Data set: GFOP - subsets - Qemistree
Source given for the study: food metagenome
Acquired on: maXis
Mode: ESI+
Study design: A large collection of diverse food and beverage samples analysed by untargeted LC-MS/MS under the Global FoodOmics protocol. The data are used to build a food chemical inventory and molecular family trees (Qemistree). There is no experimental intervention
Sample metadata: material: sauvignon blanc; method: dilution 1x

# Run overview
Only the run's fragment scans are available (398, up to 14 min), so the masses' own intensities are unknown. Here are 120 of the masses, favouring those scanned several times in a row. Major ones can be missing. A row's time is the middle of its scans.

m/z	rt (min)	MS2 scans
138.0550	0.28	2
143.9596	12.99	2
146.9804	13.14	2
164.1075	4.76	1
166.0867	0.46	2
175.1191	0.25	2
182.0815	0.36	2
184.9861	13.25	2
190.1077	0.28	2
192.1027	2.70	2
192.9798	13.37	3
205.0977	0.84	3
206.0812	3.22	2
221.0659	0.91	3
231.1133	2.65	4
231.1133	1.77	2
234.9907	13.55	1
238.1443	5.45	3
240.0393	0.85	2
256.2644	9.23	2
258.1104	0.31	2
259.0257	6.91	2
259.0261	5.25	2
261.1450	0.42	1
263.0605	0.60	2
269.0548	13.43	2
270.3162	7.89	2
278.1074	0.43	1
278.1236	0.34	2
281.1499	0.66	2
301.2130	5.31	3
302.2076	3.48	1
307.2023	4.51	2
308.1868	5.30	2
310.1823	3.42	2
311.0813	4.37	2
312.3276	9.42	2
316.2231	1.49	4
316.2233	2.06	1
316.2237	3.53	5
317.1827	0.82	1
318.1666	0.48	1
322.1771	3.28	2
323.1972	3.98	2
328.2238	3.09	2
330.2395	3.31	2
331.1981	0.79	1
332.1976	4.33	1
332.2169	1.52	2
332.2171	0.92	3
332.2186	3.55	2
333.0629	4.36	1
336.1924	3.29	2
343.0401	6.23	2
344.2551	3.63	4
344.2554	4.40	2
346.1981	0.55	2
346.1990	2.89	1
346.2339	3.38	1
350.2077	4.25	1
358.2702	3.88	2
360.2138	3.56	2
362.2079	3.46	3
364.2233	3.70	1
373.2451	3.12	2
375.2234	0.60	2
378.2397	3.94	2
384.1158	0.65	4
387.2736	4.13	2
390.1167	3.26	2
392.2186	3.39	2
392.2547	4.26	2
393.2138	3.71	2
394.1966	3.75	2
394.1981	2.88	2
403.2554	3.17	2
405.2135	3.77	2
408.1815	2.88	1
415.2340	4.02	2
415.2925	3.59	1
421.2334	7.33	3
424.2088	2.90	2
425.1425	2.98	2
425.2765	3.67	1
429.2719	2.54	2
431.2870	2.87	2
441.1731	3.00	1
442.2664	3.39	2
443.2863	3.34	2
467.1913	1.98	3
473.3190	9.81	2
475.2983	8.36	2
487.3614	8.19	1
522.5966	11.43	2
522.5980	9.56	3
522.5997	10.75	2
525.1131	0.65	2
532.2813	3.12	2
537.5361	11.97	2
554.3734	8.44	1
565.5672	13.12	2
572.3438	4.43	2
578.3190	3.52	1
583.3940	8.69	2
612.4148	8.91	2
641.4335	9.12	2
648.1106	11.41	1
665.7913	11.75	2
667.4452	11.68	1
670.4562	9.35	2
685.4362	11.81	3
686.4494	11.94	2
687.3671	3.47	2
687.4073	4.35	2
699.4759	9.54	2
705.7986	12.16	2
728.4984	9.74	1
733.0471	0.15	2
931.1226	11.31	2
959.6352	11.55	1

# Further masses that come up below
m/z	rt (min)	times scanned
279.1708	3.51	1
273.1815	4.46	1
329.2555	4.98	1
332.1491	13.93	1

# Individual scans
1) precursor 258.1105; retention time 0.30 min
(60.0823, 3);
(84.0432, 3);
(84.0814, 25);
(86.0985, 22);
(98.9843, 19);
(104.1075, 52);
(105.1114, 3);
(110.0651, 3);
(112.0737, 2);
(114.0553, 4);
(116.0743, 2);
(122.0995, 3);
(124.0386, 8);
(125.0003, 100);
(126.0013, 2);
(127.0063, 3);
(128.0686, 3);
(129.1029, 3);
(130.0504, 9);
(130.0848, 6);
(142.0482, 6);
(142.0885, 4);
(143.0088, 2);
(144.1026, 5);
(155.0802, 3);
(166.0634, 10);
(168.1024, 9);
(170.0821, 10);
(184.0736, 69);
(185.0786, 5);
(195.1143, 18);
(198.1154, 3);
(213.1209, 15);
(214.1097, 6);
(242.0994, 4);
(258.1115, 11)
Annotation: [M+H]+ of C8H20NO6P. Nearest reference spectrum Glycero-3-phosphocholine, C[N+](C)(C)CCOP(=O)([O-])OCC(O)CO; the fit is partial, so an isomer is as likely. Compound class: Lipids and lipid-like molecules / Glycerophospholipids.
Fragment ions:
  98.9843 H4O4P+ (loss of C8H17NO2)
  104.1075 C5H14NO+ (loss of C3H7O5P)
  125.0003 C2H6O4P+ (loss of C6H15NO2)
  166.0634 C5H13NO3P+ (loss of C3H8O3)
  184.0736 C5H15NO4P+ (loss of C3H6O2)
  258.1115 C8H21NO6P+ (precursor)

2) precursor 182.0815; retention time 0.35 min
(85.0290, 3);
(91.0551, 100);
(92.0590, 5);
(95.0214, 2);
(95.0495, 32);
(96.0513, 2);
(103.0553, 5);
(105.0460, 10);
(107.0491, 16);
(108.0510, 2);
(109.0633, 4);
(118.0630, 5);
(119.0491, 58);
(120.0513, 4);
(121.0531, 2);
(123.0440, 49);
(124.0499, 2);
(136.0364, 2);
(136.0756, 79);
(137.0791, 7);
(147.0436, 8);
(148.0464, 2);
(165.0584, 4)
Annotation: Tyrosine, C9H11NO3, [M+H]+, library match (level 2). SMILES NC(Cc1ccc(O)cc1)C(=O)O. (Carboxylic acids and derivatives).
Fragment ions:
  91.0551 C7H7+ benzyl/tropylium
  95.0495 C6H7O+ (loss of C3H5NO2)
  103.0553 C8H7+ (loss of CH5NO3)
  107.0491 C7H7O+ hydroxybenzyl
  119.0491 C8H7O+ (loss of CH5NO2)
  123.0440 C7H7O2+ (loss of C2H5NO)
  136.0756 C8H10NO+ tyrosine immonium
  147.0436 C9H7O2+ (loss of H2O + NH3)

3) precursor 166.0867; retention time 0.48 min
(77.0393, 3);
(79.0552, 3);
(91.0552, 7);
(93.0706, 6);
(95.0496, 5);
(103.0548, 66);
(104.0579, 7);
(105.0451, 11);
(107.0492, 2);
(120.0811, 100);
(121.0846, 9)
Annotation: [M+H]+ of Phenylalanine (C9H11NO2); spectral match. NC(Cc1ccccc1)C(=O)O. (Organic acids and derivatives / Carboxylic acids and derivatives).
Fragment ions:
  79.0552 C6H7+ (loss of C3H5NO2)
  91.0552 C7H7+ benzyl/tropylium
  93.0706 C7H9+ (loss of C2H3NO2)
  95.0496 C6H7O+ (loss of C3H5NO)
  103.0548 C8H7+ (loss of CH5NO2)
  120.0811 C8H10N+ phenylalanine immonium

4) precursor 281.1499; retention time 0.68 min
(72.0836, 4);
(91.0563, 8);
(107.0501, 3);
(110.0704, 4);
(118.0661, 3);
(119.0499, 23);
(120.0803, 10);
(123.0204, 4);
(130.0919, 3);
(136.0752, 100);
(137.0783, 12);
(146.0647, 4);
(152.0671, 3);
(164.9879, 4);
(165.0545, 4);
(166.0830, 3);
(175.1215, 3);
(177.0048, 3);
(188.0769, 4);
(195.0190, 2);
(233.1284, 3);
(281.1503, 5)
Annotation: [M+H]+ of C14H20N2O4: Tyrosyl-Valine, CC(C)C(NC(=O)C(N)Cc1ccc(O)cc1)C(=O)O, or an isomer much like it. Class: Carboxylic acids and derivatives.
Fragment ions:
  119.0499 C8H7O+ (loss of C6H14N2O3)
  120.0803 C8H10N+ (loss of C6H11NO4)
  136.0752 C8H10NO+ (loss of C6H11NO3)
  165.0545 C9H9O3+ (loss of C5H12N2O)
  281.1503 C14H21N2O4+ (precursor)

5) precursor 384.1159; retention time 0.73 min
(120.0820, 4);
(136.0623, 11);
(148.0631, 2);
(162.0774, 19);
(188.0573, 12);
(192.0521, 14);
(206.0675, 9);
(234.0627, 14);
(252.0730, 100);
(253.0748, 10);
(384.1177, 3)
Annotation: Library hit: S-N6-succinyladenosine; C14H17N5O8; [M+H]+; O=C(O)CC(Nc1ncnc2c1ncn2C1OC(CO)C(O)C1O)C(=O)O. Regioisomers cannot be ruled out by MS2. (Nucleosides, nucleotides, and analogues > Purine nucleosides).
Fragment ions:
  136.0623 C5H6N5+ protonated adenine
  188.0573 C8H6N5O+ (loss of C6H12O7)
  192.0521 C7H6N5O2+ (loss of C7H12O6)
  206.0675 C8H8N5O2+ (loss of C6H10O6)
  234.0627 C9H8N5O3+ (loss of C5H10O5)
  252.0730 C9H10N5O4+ (loss of C5H8O4)
  384.1177 C14H18N5O8+ (precursor)

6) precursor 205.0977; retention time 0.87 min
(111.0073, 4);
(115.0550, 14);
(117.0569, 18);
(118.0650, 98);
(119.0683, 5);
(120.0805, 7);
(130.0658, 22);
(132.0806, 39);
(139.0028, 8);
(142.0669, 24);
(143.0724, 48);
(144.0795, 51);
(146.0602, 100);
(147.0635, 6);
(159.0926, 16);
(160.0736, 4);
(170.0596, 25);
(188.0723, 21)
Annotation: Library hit: Tryptophan; C11H12N2O2; [M+H]+; c12ccccc1c(CC(N)C(=O)O)c[nH]2. (Organoheterocyclic compounds > Indoles and derivatives).
Fragment ions:
  115.0550 C9H7+ (loss of C2H6N2O2)
  117.0569 C8H7N+•
  118.0650 C8H8N+ (loss of C3H5NO2)
  130.0658 C9H8N+ indolylmethyl (quinolinium)
  132.0806 C9H10N+ (loss of C2H3NO2)
  143.0724 C10H9N+•
  146.0602 C9H8NO+ (loss of C2H5NO)
  159.0926 C10H11N2+ tryptophan immonium
  170.0596 C11H8NO+ (loss of H2O + NH3)

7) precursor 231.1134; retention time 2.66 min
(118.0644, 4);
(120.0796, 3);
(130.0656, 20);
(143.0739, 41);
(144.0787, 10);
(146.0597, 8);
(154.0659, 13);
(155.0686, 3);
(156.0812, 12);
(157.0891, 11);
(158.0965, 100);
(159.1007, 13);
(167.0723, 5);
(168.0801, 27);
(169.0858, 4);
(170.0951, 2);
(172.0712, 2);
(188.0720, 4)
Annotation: Putatively Tetrahydroharman-3-carboxylic acid (C13H14N2O2, [M+H]+): CC1NC(C(=O)O)Cc2c1[nH]c1ccccc21 No standard was run, so an isomer is possible. Belongs to Alkaloids and derivatives / Harmala alkaloids.
Fragment ions:
  118.0644 C8H8N+ (loss of C5H7NO2)
  130.0656 C9H8N+ indolylmethyl (quinolinium)
  143.0739 C10H9N+•
  146.0597 C9H8NO+ (loss of C4H7NO)
  154.0659 C11H8N+ (loss of C2H7NO2)
  156.0812 C11H10N+ (loss of C2H5NO2)
  157.0891 C11H11N+•
  158.0965 C11H12N+ (loss of C2H3NO2)
  188.0720 C11H10NO2+ (loss of C2H5N)

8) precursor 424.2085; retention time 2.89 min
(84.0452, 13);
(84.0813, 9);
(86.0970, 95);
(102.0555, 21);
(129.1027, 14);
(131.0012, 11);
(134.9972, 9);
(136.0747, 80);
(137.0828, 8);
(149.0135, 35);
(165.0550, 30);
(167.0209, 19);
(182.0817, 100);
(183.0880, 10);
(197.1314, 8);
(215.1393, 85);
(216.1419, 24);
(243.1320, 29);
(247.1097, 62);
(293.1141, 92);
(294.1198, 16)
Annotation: [M+H]+ of C20H29N3O7; a weak lead is Ile-Glu-Tyr, CCC(C)C(N)C(=O)NC(CCC(=O)O)C(=O)NC(Cc1ccc(O)cc1)C(=O)O or something close to it. Class: Polypeptides.
Fragment ions:
  84.0452 C4H6NO+
  84.0813 C5H10N+
  86.0970 C5H12N+
  102.0555 C4H8NO2+
  129.1027 C6H13N2O+
  165.0550 C9H9O3+
  167.0209 C7H5NO4+•
  182.0817 C9H12NO3+
  215.1393 C10H19N2O3+
  293.1141 C14H17N2O5+ (loss of C6H13NO2)
Possible structures for C20H29N3O7 [M+H]+ (probability):
  Ile-Glu-Tyr, CCC(C)C(N)C(=O)NC(CCC(=O)O)C(=O)NC(Cc1ccc(O)cc1)C(=O)O 19%
  Leu-Glu-Tyr, CC(C)CC(N)C(=O)NC(CCC(=O)O)C(=O)NC(Cc1ccc(O)cc1)C(=O)O 6%
  other 75%

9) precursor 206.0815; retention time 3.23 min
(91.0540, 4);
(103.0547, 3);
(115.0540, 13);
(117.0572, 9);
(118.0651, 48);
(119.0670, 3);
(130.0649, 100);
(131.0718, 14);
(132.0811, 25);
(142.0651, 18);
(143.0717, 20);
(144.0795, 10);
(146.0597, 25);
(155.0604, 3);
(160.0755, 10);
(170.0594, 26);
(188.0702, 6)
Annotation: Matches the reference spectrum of Indolelactic acid. Formula C11H11NO3, ion [M+H]+, structure O=C(O)C(O)Cc1c[nH]c2ccccc12. Belongs to Indoles and derivatives.
Fragment ions:
  91.0540 C7H7+ (loss of C4H5NO3)
  103.0547 C8H7+ (loss of C3H5NO3)
  115.0540 C9H7+ (loss of C2H5NO3)
  118.0651 C8H8N+ (loss of C3H4O3)
  130.0649 C9H8N+ indolylmethyl (quinolinium)
  132.0811 C9H10N+ (loss of C2H2O3)
  142.0651 C10H8N+ (loss of CH2O2 + H2O)
  146.0597 C9H8NO+ (loss of C2H4O2)
  160.0755 C10H10NO+ (loss of CH2O2)
  188.0702 C11H10NO2+ (loss of H2O)

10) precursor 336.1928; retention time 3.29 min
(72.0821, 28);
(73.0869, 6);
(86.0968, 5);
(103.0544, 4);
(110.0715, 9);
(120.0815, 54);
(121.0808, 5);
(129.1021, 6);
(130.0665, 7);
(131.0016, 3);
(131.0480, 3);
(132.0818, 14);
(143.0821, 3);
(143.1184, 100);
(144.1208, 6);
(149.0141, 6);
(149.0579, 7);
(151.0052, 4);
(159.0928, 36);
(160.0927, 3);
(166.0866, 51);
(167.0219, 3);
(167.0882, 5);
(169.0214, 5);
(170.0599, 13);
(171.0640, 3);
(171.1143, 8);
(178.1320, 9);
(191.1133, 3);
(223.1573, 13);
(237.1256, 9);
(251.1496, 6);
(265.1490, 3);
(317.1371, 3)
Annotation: [M+H]+ of C17H25N3O4; a weak lead is Ala-Val-Phe, CC(N)C(=O)NC(C(=O)NC(Cc1ccccc1)C(=O)O)C(C)C or something close to it. Class: Polypeptides.
Fragment ions:
  86.0968 C5H12N+
  110.0715 C5H8N3+
  120.0815 C8H10N+
  129.1021 C6H13N2O+
  132.0818 C9H10N+
  143.1184 C7H15N2O+ (loss of C10H11NO3)
  159.0928 C10H11N2+ (loss of C7H15NO4)
  166.0866 C9H12NO2+ (loss of C8H14N2O2)
  170.0599 C11H8NO+
  223.1573 C13H21NO2+•
Possible structures for C17H25N3O4 [M+H]+ (probability):
  Ala-Val-Phe, CC(N)C(=O)NC(C(=O)NC(Cc1ccccc1)C(=O)O)C(C)C 24%
  Val-Ala-Phe, CC(NC(=O)C(N)C(C)C)C(=O)NC(Cc1ccccc1)C(=O)O 7%
  other 69%

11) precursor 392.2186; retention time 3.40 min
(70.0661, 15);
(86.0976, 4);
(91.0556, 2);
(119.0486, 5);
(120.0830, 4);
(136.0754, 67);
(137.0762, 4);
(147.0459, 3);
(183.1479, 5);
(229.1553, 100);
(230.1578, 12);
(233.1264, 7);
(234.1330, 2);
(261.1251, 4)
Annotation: [M+H]+ of C20H29N3O5; a weak lead is Tyr-Pro-Ile, CCC(C)C(NC(=O)C1CCCN1C(=O)C(N)Cc1ccc(O)cc1)C(=O)O or something close to it.
Fragment ions:
  70.0661 C4H8N+
  119.0486 C8H7O+
  136.0754 C8H10NO+
  229.1553 C11H21N2O3+ (loss of C9H9NO2)
Possible structures for C20H29N3O5 [M+H]+ (probability):
  Tyr-Pro-Ile, CCC(C)C(NC(=O)C1CCCN1C(=O)C(N)Cc1ccc(O)cc1)C(=O)O 11%
  other 89%

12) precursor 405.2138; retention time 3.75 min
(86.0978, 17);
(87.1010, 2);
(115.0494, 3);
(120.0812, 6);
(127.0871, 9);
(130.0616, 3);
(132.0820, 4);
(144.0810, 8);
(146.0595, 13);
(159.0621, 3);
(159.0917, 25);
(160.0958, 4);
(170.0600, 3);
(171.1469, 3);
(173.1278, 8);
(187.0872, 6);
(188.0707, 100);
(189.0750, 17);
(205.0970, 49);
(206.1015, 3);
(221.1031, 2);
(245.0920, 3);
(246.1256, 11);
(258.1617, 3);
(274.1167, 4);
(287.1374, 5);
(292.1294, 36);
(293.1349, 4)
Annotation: [M+H]+ of C20H28N4O5; a weak lead is CCC(C)C(N)C(=O)NC(CO)C(=O)NC(Cc1c[nH]c2ccccc12)C(=O)O or something close to it. Class: Polypeptides.
Fragment ions:
  120.0812 C8H10N+
  127.0871 C6H11N2O+
  132.0820 C9H10N+
  144.0810 C10H10N+
  146.0595 C9H8NO+
  159.0917 C10H11N2+
  187.0872 C11H11N2O+
  188.0707 C11H10NO2+
  205.0970 C11H13N2O2+
  246.1256 C15H18O3+•
  292.1294 C14H18N3O4+ (loss of C6H11NO)
Possible structures for C20H28N4O5 [M+H]+ (probability):
  CCC(C)C(N)C(=O)NC(CO)C(=O)NC(Cc1c[nH]c2ccccc12)C(=O)O 6%
  CC(C)CC(N)C(=O)NC(CO)C(=O)NC(Cc1c[nH]c2ccccc12)C(=O)O 5%
  other 89%

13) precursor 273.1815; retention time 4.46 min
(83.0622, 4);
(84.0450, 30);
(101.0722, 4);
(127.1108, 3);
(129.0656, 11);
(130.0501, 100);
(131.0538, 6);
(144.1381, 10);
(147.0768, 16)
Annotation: C13H24N2O4, [M+H]+, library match (level 2). SMILES CCCCCCCC(=O)NC(CCC(N)=O)C(=O)O Regioisomers cannot be ruled out by MS2.
Fragment ions:
  84.0450 C4H6NO+ (loss of C9H19NO3)
  101.0722 C4H9N2O+ (loss of C9H16O3)
  129.0656 C5H9N2O2+ (loss of C8H16O2)
  130.0501 C5H8NO3+ (loss of C8H17NO)
  144.1381 C8H18NO+ (loss of C5H7NO3)
  147.0768 C5H11N2O3+ (loss of C8H14O)

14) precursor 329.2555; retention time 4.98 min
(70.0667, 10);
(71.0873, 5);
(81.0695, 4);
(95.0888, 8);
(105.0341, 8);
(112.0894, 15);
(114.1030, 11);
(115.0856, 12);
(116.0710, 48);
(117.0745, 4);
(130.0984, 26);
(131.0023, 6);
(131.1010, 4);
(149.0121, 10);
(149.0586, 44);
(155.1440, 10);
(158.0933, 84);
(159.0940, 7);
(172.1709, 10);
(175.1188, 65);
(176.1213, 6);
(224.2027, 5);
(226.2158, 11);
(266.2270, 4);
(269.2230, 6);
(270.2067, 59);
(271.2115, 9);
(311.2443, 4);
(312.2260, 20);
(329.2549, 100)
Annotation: [M+H]+ of C10:0 N-Acyl Arginine (C16H32N4O3); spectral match. CCCCCCCCCC(=O)NC(CCCN=C(N)N)C(=O)O.
Fragment ions:
  81.0695 C6H9+
  114.1030 C5H12N3+
  116.0710 C5H10NO2+
  130.0984 C5H12N3O+ (loss of C11H21NO2)
  155.1440 C10H19O+ (loss of C6H14N4O2)
  158.0933 C6H12N3O2+ (loss of C10H21NO)
  172.1709 C10H22NO+ (loss of C6H11N3O2)
  175.1188 C6H15N4O2+ (loss of C10H18O)
  269.2230 C15H29N2O2+ (loss of CH4N2O)
  270.2067 C15H28NO3+ (loss of CH5N3)
  311.2443 C16H31N4O2+ (loss of H2O)
  329.2549 C16H33N4O3+ (precursor)

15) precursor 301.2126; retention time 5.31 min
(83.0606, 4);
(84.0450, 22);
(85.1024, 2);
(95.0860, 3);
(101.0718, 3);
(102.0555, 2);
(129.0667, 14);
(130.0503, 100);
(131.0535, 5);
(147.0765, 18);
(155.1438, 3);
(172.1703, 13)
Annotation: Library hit: Gln-C10:0; C15H28N2O4; [M+H]+; CCCCCCCCCC(=O)NC(CCC(N)=O)C(=O)O.
Fragment ions:
  83.0606 C4H7N2+
  84.0450 C4H6NO+
  95.0860 C7H11+
  101.0718 C4H9N2O+
  102.0555 C4H8NO2+ (loss of C11H21NO2)
  129.0667 C5H9N2O2+ (loss of C10H20O2)
  130.0503 C5H8NO3+ (loss of C10H21NO)
  147.0765 C5H11N2O3+ (loss of C10H18O)
  155.1438 C10H19O+ (loss of C5H10N2O3)
  172.1703 C10H22NO+ (loss of C5H7NO3)

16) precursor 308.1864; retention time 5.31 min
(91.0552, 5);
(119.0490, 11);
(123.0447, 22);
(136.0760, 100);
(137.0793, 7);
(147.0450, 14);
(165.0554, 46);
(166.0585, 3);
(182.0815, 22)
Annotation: Neutral formula C17H25NO4 ([M+H]+); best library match Tyr-C8:0, SMILES C(CC)CCCCC(=O)NC(Cc1ccc(O)cc1)C(=O)O. Regioisomers cannot be ruled out by MS2. Belongs to Organic acids and derivatives / Carboxylic acids and derivatives.
Fragment ions:
  91.0552 C7H7+ benzyl/tropylium
  119.0490 C8H7O+ (loss of C9H19NO3)
  123.0447 C7H7O2+ (loss of C10H19NO2)
  136.0760 C8H10NO+ tyrosine immonium
  147.0450 C9H7O2+ (loss of C8H19NO2)
  165.0554 C9H9O3+ (loss of C8H17NO)
  182.0815 C9H12NO3+ (loss of C8H14O)

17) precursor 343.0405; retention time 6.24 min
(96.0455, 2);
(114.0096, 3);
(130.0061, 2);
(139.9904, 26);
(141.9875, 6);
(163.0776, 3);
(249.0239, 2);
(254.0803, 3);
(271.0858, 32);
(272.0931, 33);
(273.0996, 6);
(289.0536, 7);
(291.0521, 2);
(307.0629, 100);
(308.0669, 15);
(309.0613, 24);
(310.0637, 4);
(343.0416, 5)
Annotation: Best structure, with high confidence: Boscalid, O=C(Nc1ccccc1-c1ccc(Cl)cc1)c1cccnc1Cl (C18H12Cl2N2O, [M+H]+). Class: Benzene and substituted derivatives.
Fragment ions:
  139.9904 C6H3ClNO+
  289.0536 C18H10ClN2+
  307.0629 C18H12ClN2O+ (loss of HCl)
  343.0416 C18H13Cl2N2O+ (precursor)
Possible structures for C18H12Cl2N2O [M+H]+ (probability):
  Boscalid, O=C(Nc1ccccc1-c1ccc(Cl)cc1)c1cccnc1Cl 90%
  other 10%

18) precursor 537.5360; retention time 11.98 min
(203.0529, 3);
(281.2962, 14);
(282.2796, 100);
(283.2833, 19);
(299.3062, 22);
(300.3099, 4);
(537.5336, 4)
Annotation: [M+H]+ of C34H68N2O2; a weak lead is N-[2-(hexadecanoylamino)ethyl]hexadecanamide, CCCCCCCCCCCCCCCC(=O)NCCNC(=O)CCCCCCCCCCCCCCC or something close to it. Class: Fatty Acyls.
Fragment ions:
  281.2962 C18H37N2+
  282.2796 C18H36NO+
  299.3062 C18H39N2O+
  537.5336 C34H69N2O2+ (precursor)

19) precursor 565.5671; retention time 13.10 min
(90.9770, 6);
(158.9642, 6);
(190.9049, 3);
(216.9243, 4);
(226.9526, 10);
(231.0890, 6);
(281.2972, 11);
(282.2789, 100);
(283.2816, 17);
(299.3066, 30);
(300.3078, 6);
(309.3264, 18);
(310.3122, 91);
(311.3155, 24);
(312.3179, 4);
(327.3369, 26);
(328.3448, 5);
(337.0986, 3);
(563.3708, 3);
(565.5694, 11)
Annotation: Likely N-[2-(hexadecanoylamino)ethyl]octadecanamide, CCCCCCCCCCCCCCCCCC(=O)NCCNC(=O)CCCCCCCCCCCCCCC or a close isomer (C36H72N2O2, [M+H]+). Class: Fatty Acyls.
Fragment ions:
  282.2789 C18H36NO+
  299.3066 C18H39N2O+
  309.3264 C20H41N2+
  310.3122 C20H40NO+
  327.3369 C20H43N2O+
  565.5694 C36H73N2O2+ (precursor)

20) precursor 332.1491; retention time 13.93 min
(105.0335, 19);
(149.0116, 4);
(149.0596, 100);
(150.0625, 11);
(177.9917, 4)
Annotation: Likely Diethylene glycol dibenzoate, O=C(OCCOCCOC(=O)c1ccccc1)c1ccccc1 or a close isomer (C18H18O5, [M+NH4]+). Class: Benzene and substituted derivatives.
Fragment ions:
  105.0335 C7H5O+
  149.0596 C9H9O2+ (loss of C9H13NO3)
Possible structures for C18H18O5 [M+NH4]+ (probability):
  Diethylene glycol dibenzoate, O=C(OCCOCCOC(=O)c1ccccc1)c1ccccc1 49%
  other 51%

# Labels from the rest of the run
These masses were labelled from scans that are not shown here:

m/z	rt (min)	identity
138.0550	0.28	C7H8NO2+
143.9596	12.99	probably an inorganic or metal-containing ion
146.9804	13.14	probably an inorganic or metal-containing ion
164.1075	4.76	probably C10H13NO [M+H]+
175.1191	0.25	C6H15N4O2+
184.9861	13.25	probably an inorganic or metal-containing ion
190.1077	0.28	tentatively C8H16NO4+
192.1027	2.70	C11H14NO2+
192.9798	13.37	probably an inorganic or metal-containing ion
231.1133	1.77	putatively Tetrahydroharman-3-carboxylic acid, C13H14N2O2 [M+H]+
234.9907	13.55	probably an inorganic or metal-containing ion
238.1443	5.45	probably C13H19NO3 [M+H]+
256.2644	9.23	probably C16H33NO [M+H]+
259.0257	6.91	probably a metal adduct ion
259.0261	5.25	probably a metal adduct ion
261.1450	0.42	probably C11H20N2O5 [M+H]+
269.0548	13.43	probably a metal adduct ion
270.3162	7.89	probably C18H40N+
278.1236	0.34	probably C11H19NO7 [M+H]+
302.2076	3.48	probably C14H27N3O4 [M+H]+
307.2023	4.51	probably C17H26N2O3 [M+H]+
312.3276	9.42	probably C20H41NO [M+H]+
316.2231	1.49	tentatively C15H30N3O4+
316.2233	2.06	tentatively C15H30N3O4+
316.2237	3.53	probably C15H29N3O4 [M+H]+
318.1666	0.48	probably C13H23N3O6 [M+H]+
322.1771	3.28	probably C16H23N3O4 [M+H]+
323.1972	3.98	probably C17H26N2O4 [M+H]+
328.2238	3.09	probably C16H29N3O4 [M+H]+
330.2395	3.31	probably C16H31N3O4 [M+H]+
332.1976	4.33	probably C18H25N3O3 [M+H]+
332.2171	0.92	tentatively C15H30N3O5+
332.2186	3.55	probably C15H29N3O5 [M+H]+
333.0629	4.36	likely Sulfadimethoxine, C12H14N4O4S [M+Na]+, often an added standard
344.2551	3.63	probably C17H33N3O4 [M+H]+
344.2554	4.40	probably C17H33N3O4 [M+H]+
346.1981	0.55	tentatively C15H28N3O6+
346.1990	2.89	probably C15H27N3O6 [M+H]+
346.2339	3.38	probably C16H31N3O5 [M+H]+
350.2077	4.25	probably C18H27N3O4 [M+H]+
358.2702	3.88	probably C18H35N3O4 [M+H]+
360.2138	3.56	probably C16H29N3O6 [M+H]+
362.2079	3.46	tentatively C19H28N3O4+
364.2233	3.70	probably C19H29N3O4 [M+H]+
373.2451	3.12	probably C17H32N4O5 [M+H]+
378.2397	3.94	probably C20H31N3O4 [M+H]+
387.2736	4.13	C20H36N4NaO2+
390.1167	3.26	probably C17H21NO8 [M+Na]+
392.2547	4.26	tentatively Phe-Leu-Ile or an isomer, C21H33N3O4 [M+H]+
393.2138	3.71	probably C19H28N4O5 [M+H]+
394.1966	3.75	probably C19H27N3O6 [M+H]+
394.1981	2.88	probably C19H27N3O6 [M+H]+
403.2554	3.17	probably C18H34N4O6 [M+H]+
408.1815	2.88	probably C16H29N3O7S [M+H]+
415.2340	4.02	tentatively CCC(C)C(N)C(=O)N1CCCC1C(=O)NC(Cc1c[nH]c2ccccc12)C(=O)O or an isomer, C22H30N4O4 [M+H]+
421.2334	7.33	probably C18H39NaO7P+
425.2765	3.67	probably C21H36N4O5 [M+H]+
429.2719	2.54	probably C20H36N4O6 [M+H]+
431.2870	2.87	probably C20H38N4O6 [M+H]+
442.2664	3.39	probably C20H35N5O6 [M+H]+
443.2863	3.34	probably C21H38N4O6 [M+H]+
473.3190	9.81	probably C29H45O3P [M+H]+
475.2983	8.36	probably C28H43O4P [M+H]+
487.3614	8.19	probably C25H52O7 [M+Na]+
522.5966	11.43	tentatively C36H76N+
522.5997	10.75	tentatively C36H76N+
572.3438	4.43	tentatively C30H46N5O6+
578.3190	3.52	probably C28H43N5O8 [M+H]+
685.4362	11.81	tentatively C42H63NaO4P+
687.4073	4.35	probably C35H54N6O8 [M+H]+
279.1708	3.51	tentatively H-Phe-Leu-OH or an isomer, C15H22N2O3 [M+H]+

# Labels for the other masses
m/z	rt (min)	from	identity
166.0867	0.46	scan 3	putatively Phenylalanine, C9H11NO2 [M+H]+
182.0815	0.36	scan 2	putatively Tyrosine, C9H11NO3 [M+H]+
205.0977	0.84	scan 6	putatively Tryptophan, C11H12N2O2 [M+H]+
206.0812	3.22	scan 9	putatively Indolelactic acid, C11H11NO3 [M+H]+
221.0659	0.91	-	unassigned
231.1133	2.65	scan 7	putatively Tetrahydroharman-3-carboxylic acid, C13H14N2O2 [M+H]+
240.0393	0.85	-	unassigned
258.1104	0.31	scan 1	tentatively Glycero-3-phosphocholine or an isomer, C8H20NO6P [M+H]+
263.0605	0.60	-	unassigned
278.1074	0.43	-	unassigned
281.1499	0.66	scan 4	Tyrosyl-Valine or an isomer, C14H20N2O4 [M+H]+
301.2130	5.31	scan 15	putatively Gln-C10:0, C15H28N2O4 [M+H]+
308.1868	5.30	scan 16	putatively Tyr-C8:0, C17H25NO4 [M+H]+
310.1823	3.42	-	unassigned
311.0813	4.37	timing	probably [M+H]+ of the molecule that gives 333.0629 (likely Sulfadimethoxine), often an added standard
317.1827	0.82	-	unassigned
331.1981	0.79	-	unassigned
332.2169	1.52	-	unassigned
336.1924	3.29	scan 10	tentatively Ala-Val-Phe or an isomer, C17H25N3O4 [M+H]+
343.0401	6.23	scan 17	Boscalid, C18H12Cl2N2O [M+H]+
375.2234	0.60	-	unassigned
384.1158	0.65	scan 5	putatively S-N6-succinyladenosine, C14H17N5O8 [M+H]+
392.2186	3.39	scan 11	tentatively Tyr-Pro-Ile or an isomer, C20H29N3O5 [M+H]+
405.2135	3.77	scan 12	tentatively CCC(C)C(N)C(=O)NC(CO)C(=O)NC(Cc1c[nH]c2ccccc12)C(=O)O or an isomer, C20H28N4O5 [M+H]+
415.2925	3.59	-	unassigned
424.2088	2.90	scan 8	tentatively Ile-Glu-Tyr or an isomer, C20H29N3O7 [M+H]+
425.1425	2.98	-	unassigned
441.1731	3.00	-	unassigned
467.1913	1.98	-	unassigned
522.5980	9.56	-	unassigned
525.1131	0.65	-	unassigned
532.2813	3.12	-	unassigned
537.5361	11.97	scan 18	tentatively N-[2-(hexadecanoylamino)ethyl]hexadecanamide or an isomer, C34H68N2O2 [M+H]+, usually a lab contaminant
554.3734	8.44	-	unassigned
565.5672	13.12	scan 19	likely N-[2-(hexadecanoylamino)ethyl]octadecanamide or an isomer, C36H72N2O2 [M+H]+, usually a lab contaminant
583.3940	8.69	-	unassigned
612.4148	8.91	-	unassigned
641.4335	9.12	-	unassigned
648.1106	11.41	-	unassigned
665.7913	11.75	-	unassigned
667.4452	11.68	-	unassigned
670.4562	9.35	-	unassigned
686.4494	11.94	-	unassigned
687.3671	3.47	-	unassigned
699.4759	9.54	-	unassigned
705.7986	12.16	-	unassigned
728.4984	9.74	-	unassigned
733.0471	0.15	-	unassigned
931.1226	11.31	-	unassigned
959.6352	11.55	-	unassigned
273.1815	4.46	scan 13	putatively CCCCCCCC(=O)NC(CCC(N)=O)C(=O)O, C13H24N2O4 [M+H]+
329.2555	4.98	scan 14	putatively C10:0 N-Acyl Arginine, C16H32N4O3 [M+H]+
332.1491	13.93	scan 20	likely Diethylene glycol dibenzoate or an isomer, C18H18O5 [M+NH4]+, usually a lab contaminant

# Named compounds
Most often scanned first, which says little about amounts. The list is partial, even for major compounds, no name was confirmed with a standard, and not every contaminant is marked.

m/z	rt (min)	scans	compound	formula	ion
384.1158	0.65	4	putatively S-N6-succinyladenosine	C14H17N5O8	[M+H]+
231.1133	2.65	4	putatively Tetrahydroharman-3-carboxylic acid	C13H14N2O2	[M+H]+
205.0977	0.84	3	putatively Tryptophan	C11H12N2O2	[M+H]+
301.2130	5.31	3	putatively Gln-C10:0	C15H28N2O4	[M+H]+
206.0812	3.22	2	putatively Indolelactic acid	C11H11NO3	[M+H]+
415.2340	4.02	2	tentatively CCC(C)C(N)C(=O)N1CCCC1C(=O)NC(Cc1c[nH]c2ccccc12)C(=O)O or an isomer	C22H30N4O4	[M+H]+
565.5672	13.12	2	likely N-[2-(hexadecanoylamino)ethyl]octadecanamide or an isomer, usually a lab contaminant	C36H72N2O2	[M+H]+
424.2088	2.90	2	tentatively Ile-Glu-Tyr or an isomer	C20H29N3O7	[M+H]+
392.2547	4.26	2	tentatively Phe-Leu-Ile or an isomer	C21H33N3O4	[M+H]+
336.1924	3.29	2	tentatively Ala-Val-Phe or an isomer	C17H25N3O4	[M+H]+
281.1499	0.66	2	Tyrosyl-Valine or an isomer	C14H20N2O4	[M+H]+
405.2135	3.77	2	tentatively CCC(C)C(N)C(=O)NC(CO)C(=O)NC(Cc1c[nH]c2ccccc12)C(=O)O or an isomer	C20H28N4O5	[M+H]+
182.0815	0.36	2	putatively Tyrosine	C9H11NO3	[M+H]+
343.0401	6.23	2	Boscalid	C18H12Cl2N2O	[M+H]+
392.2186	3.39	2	tentatively Tyr-Pro-Ile or an isomer	C20H29N3O5	[M+H]+
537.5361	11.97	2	tentatively N-[2-(hexadecanoylamino)ethyl]hexadecanamide or an isomer, usually a lab contaminant	C34H68N2O2	[M+H]+
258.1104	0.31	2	tentatively Glycero-3-phosphocholine or an isomer	C8H20NO6P	[M+H]+
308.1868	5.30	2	putatively Tyr-C8:0	C17H25NO4	[M+H]+
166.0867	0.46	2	putatively Phenylalanine	C9H11NO2	[M+H]+
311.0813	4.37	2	likely Sulfadimethoxine, often an added standard	C12H14N4O4S	probably [M+H]+
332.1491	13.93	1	likely Diethylene glycol dibenzoate or an isomer, usually a lab contaminant	C18H18O5	[M+NH4]+
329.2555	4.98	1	putatively C10:0 N-Acyl Arginine	C16H32N4O3	[M+H]+
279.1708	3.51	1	tentatively H-Phe-Leu-OH or an isomer	C15H22N2O3	[M+H]+
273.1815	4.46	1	putatively CCCCCCCC(=O)NC(CCC(N)=O)C(=O)O	C13H24N2O4	[M+H]+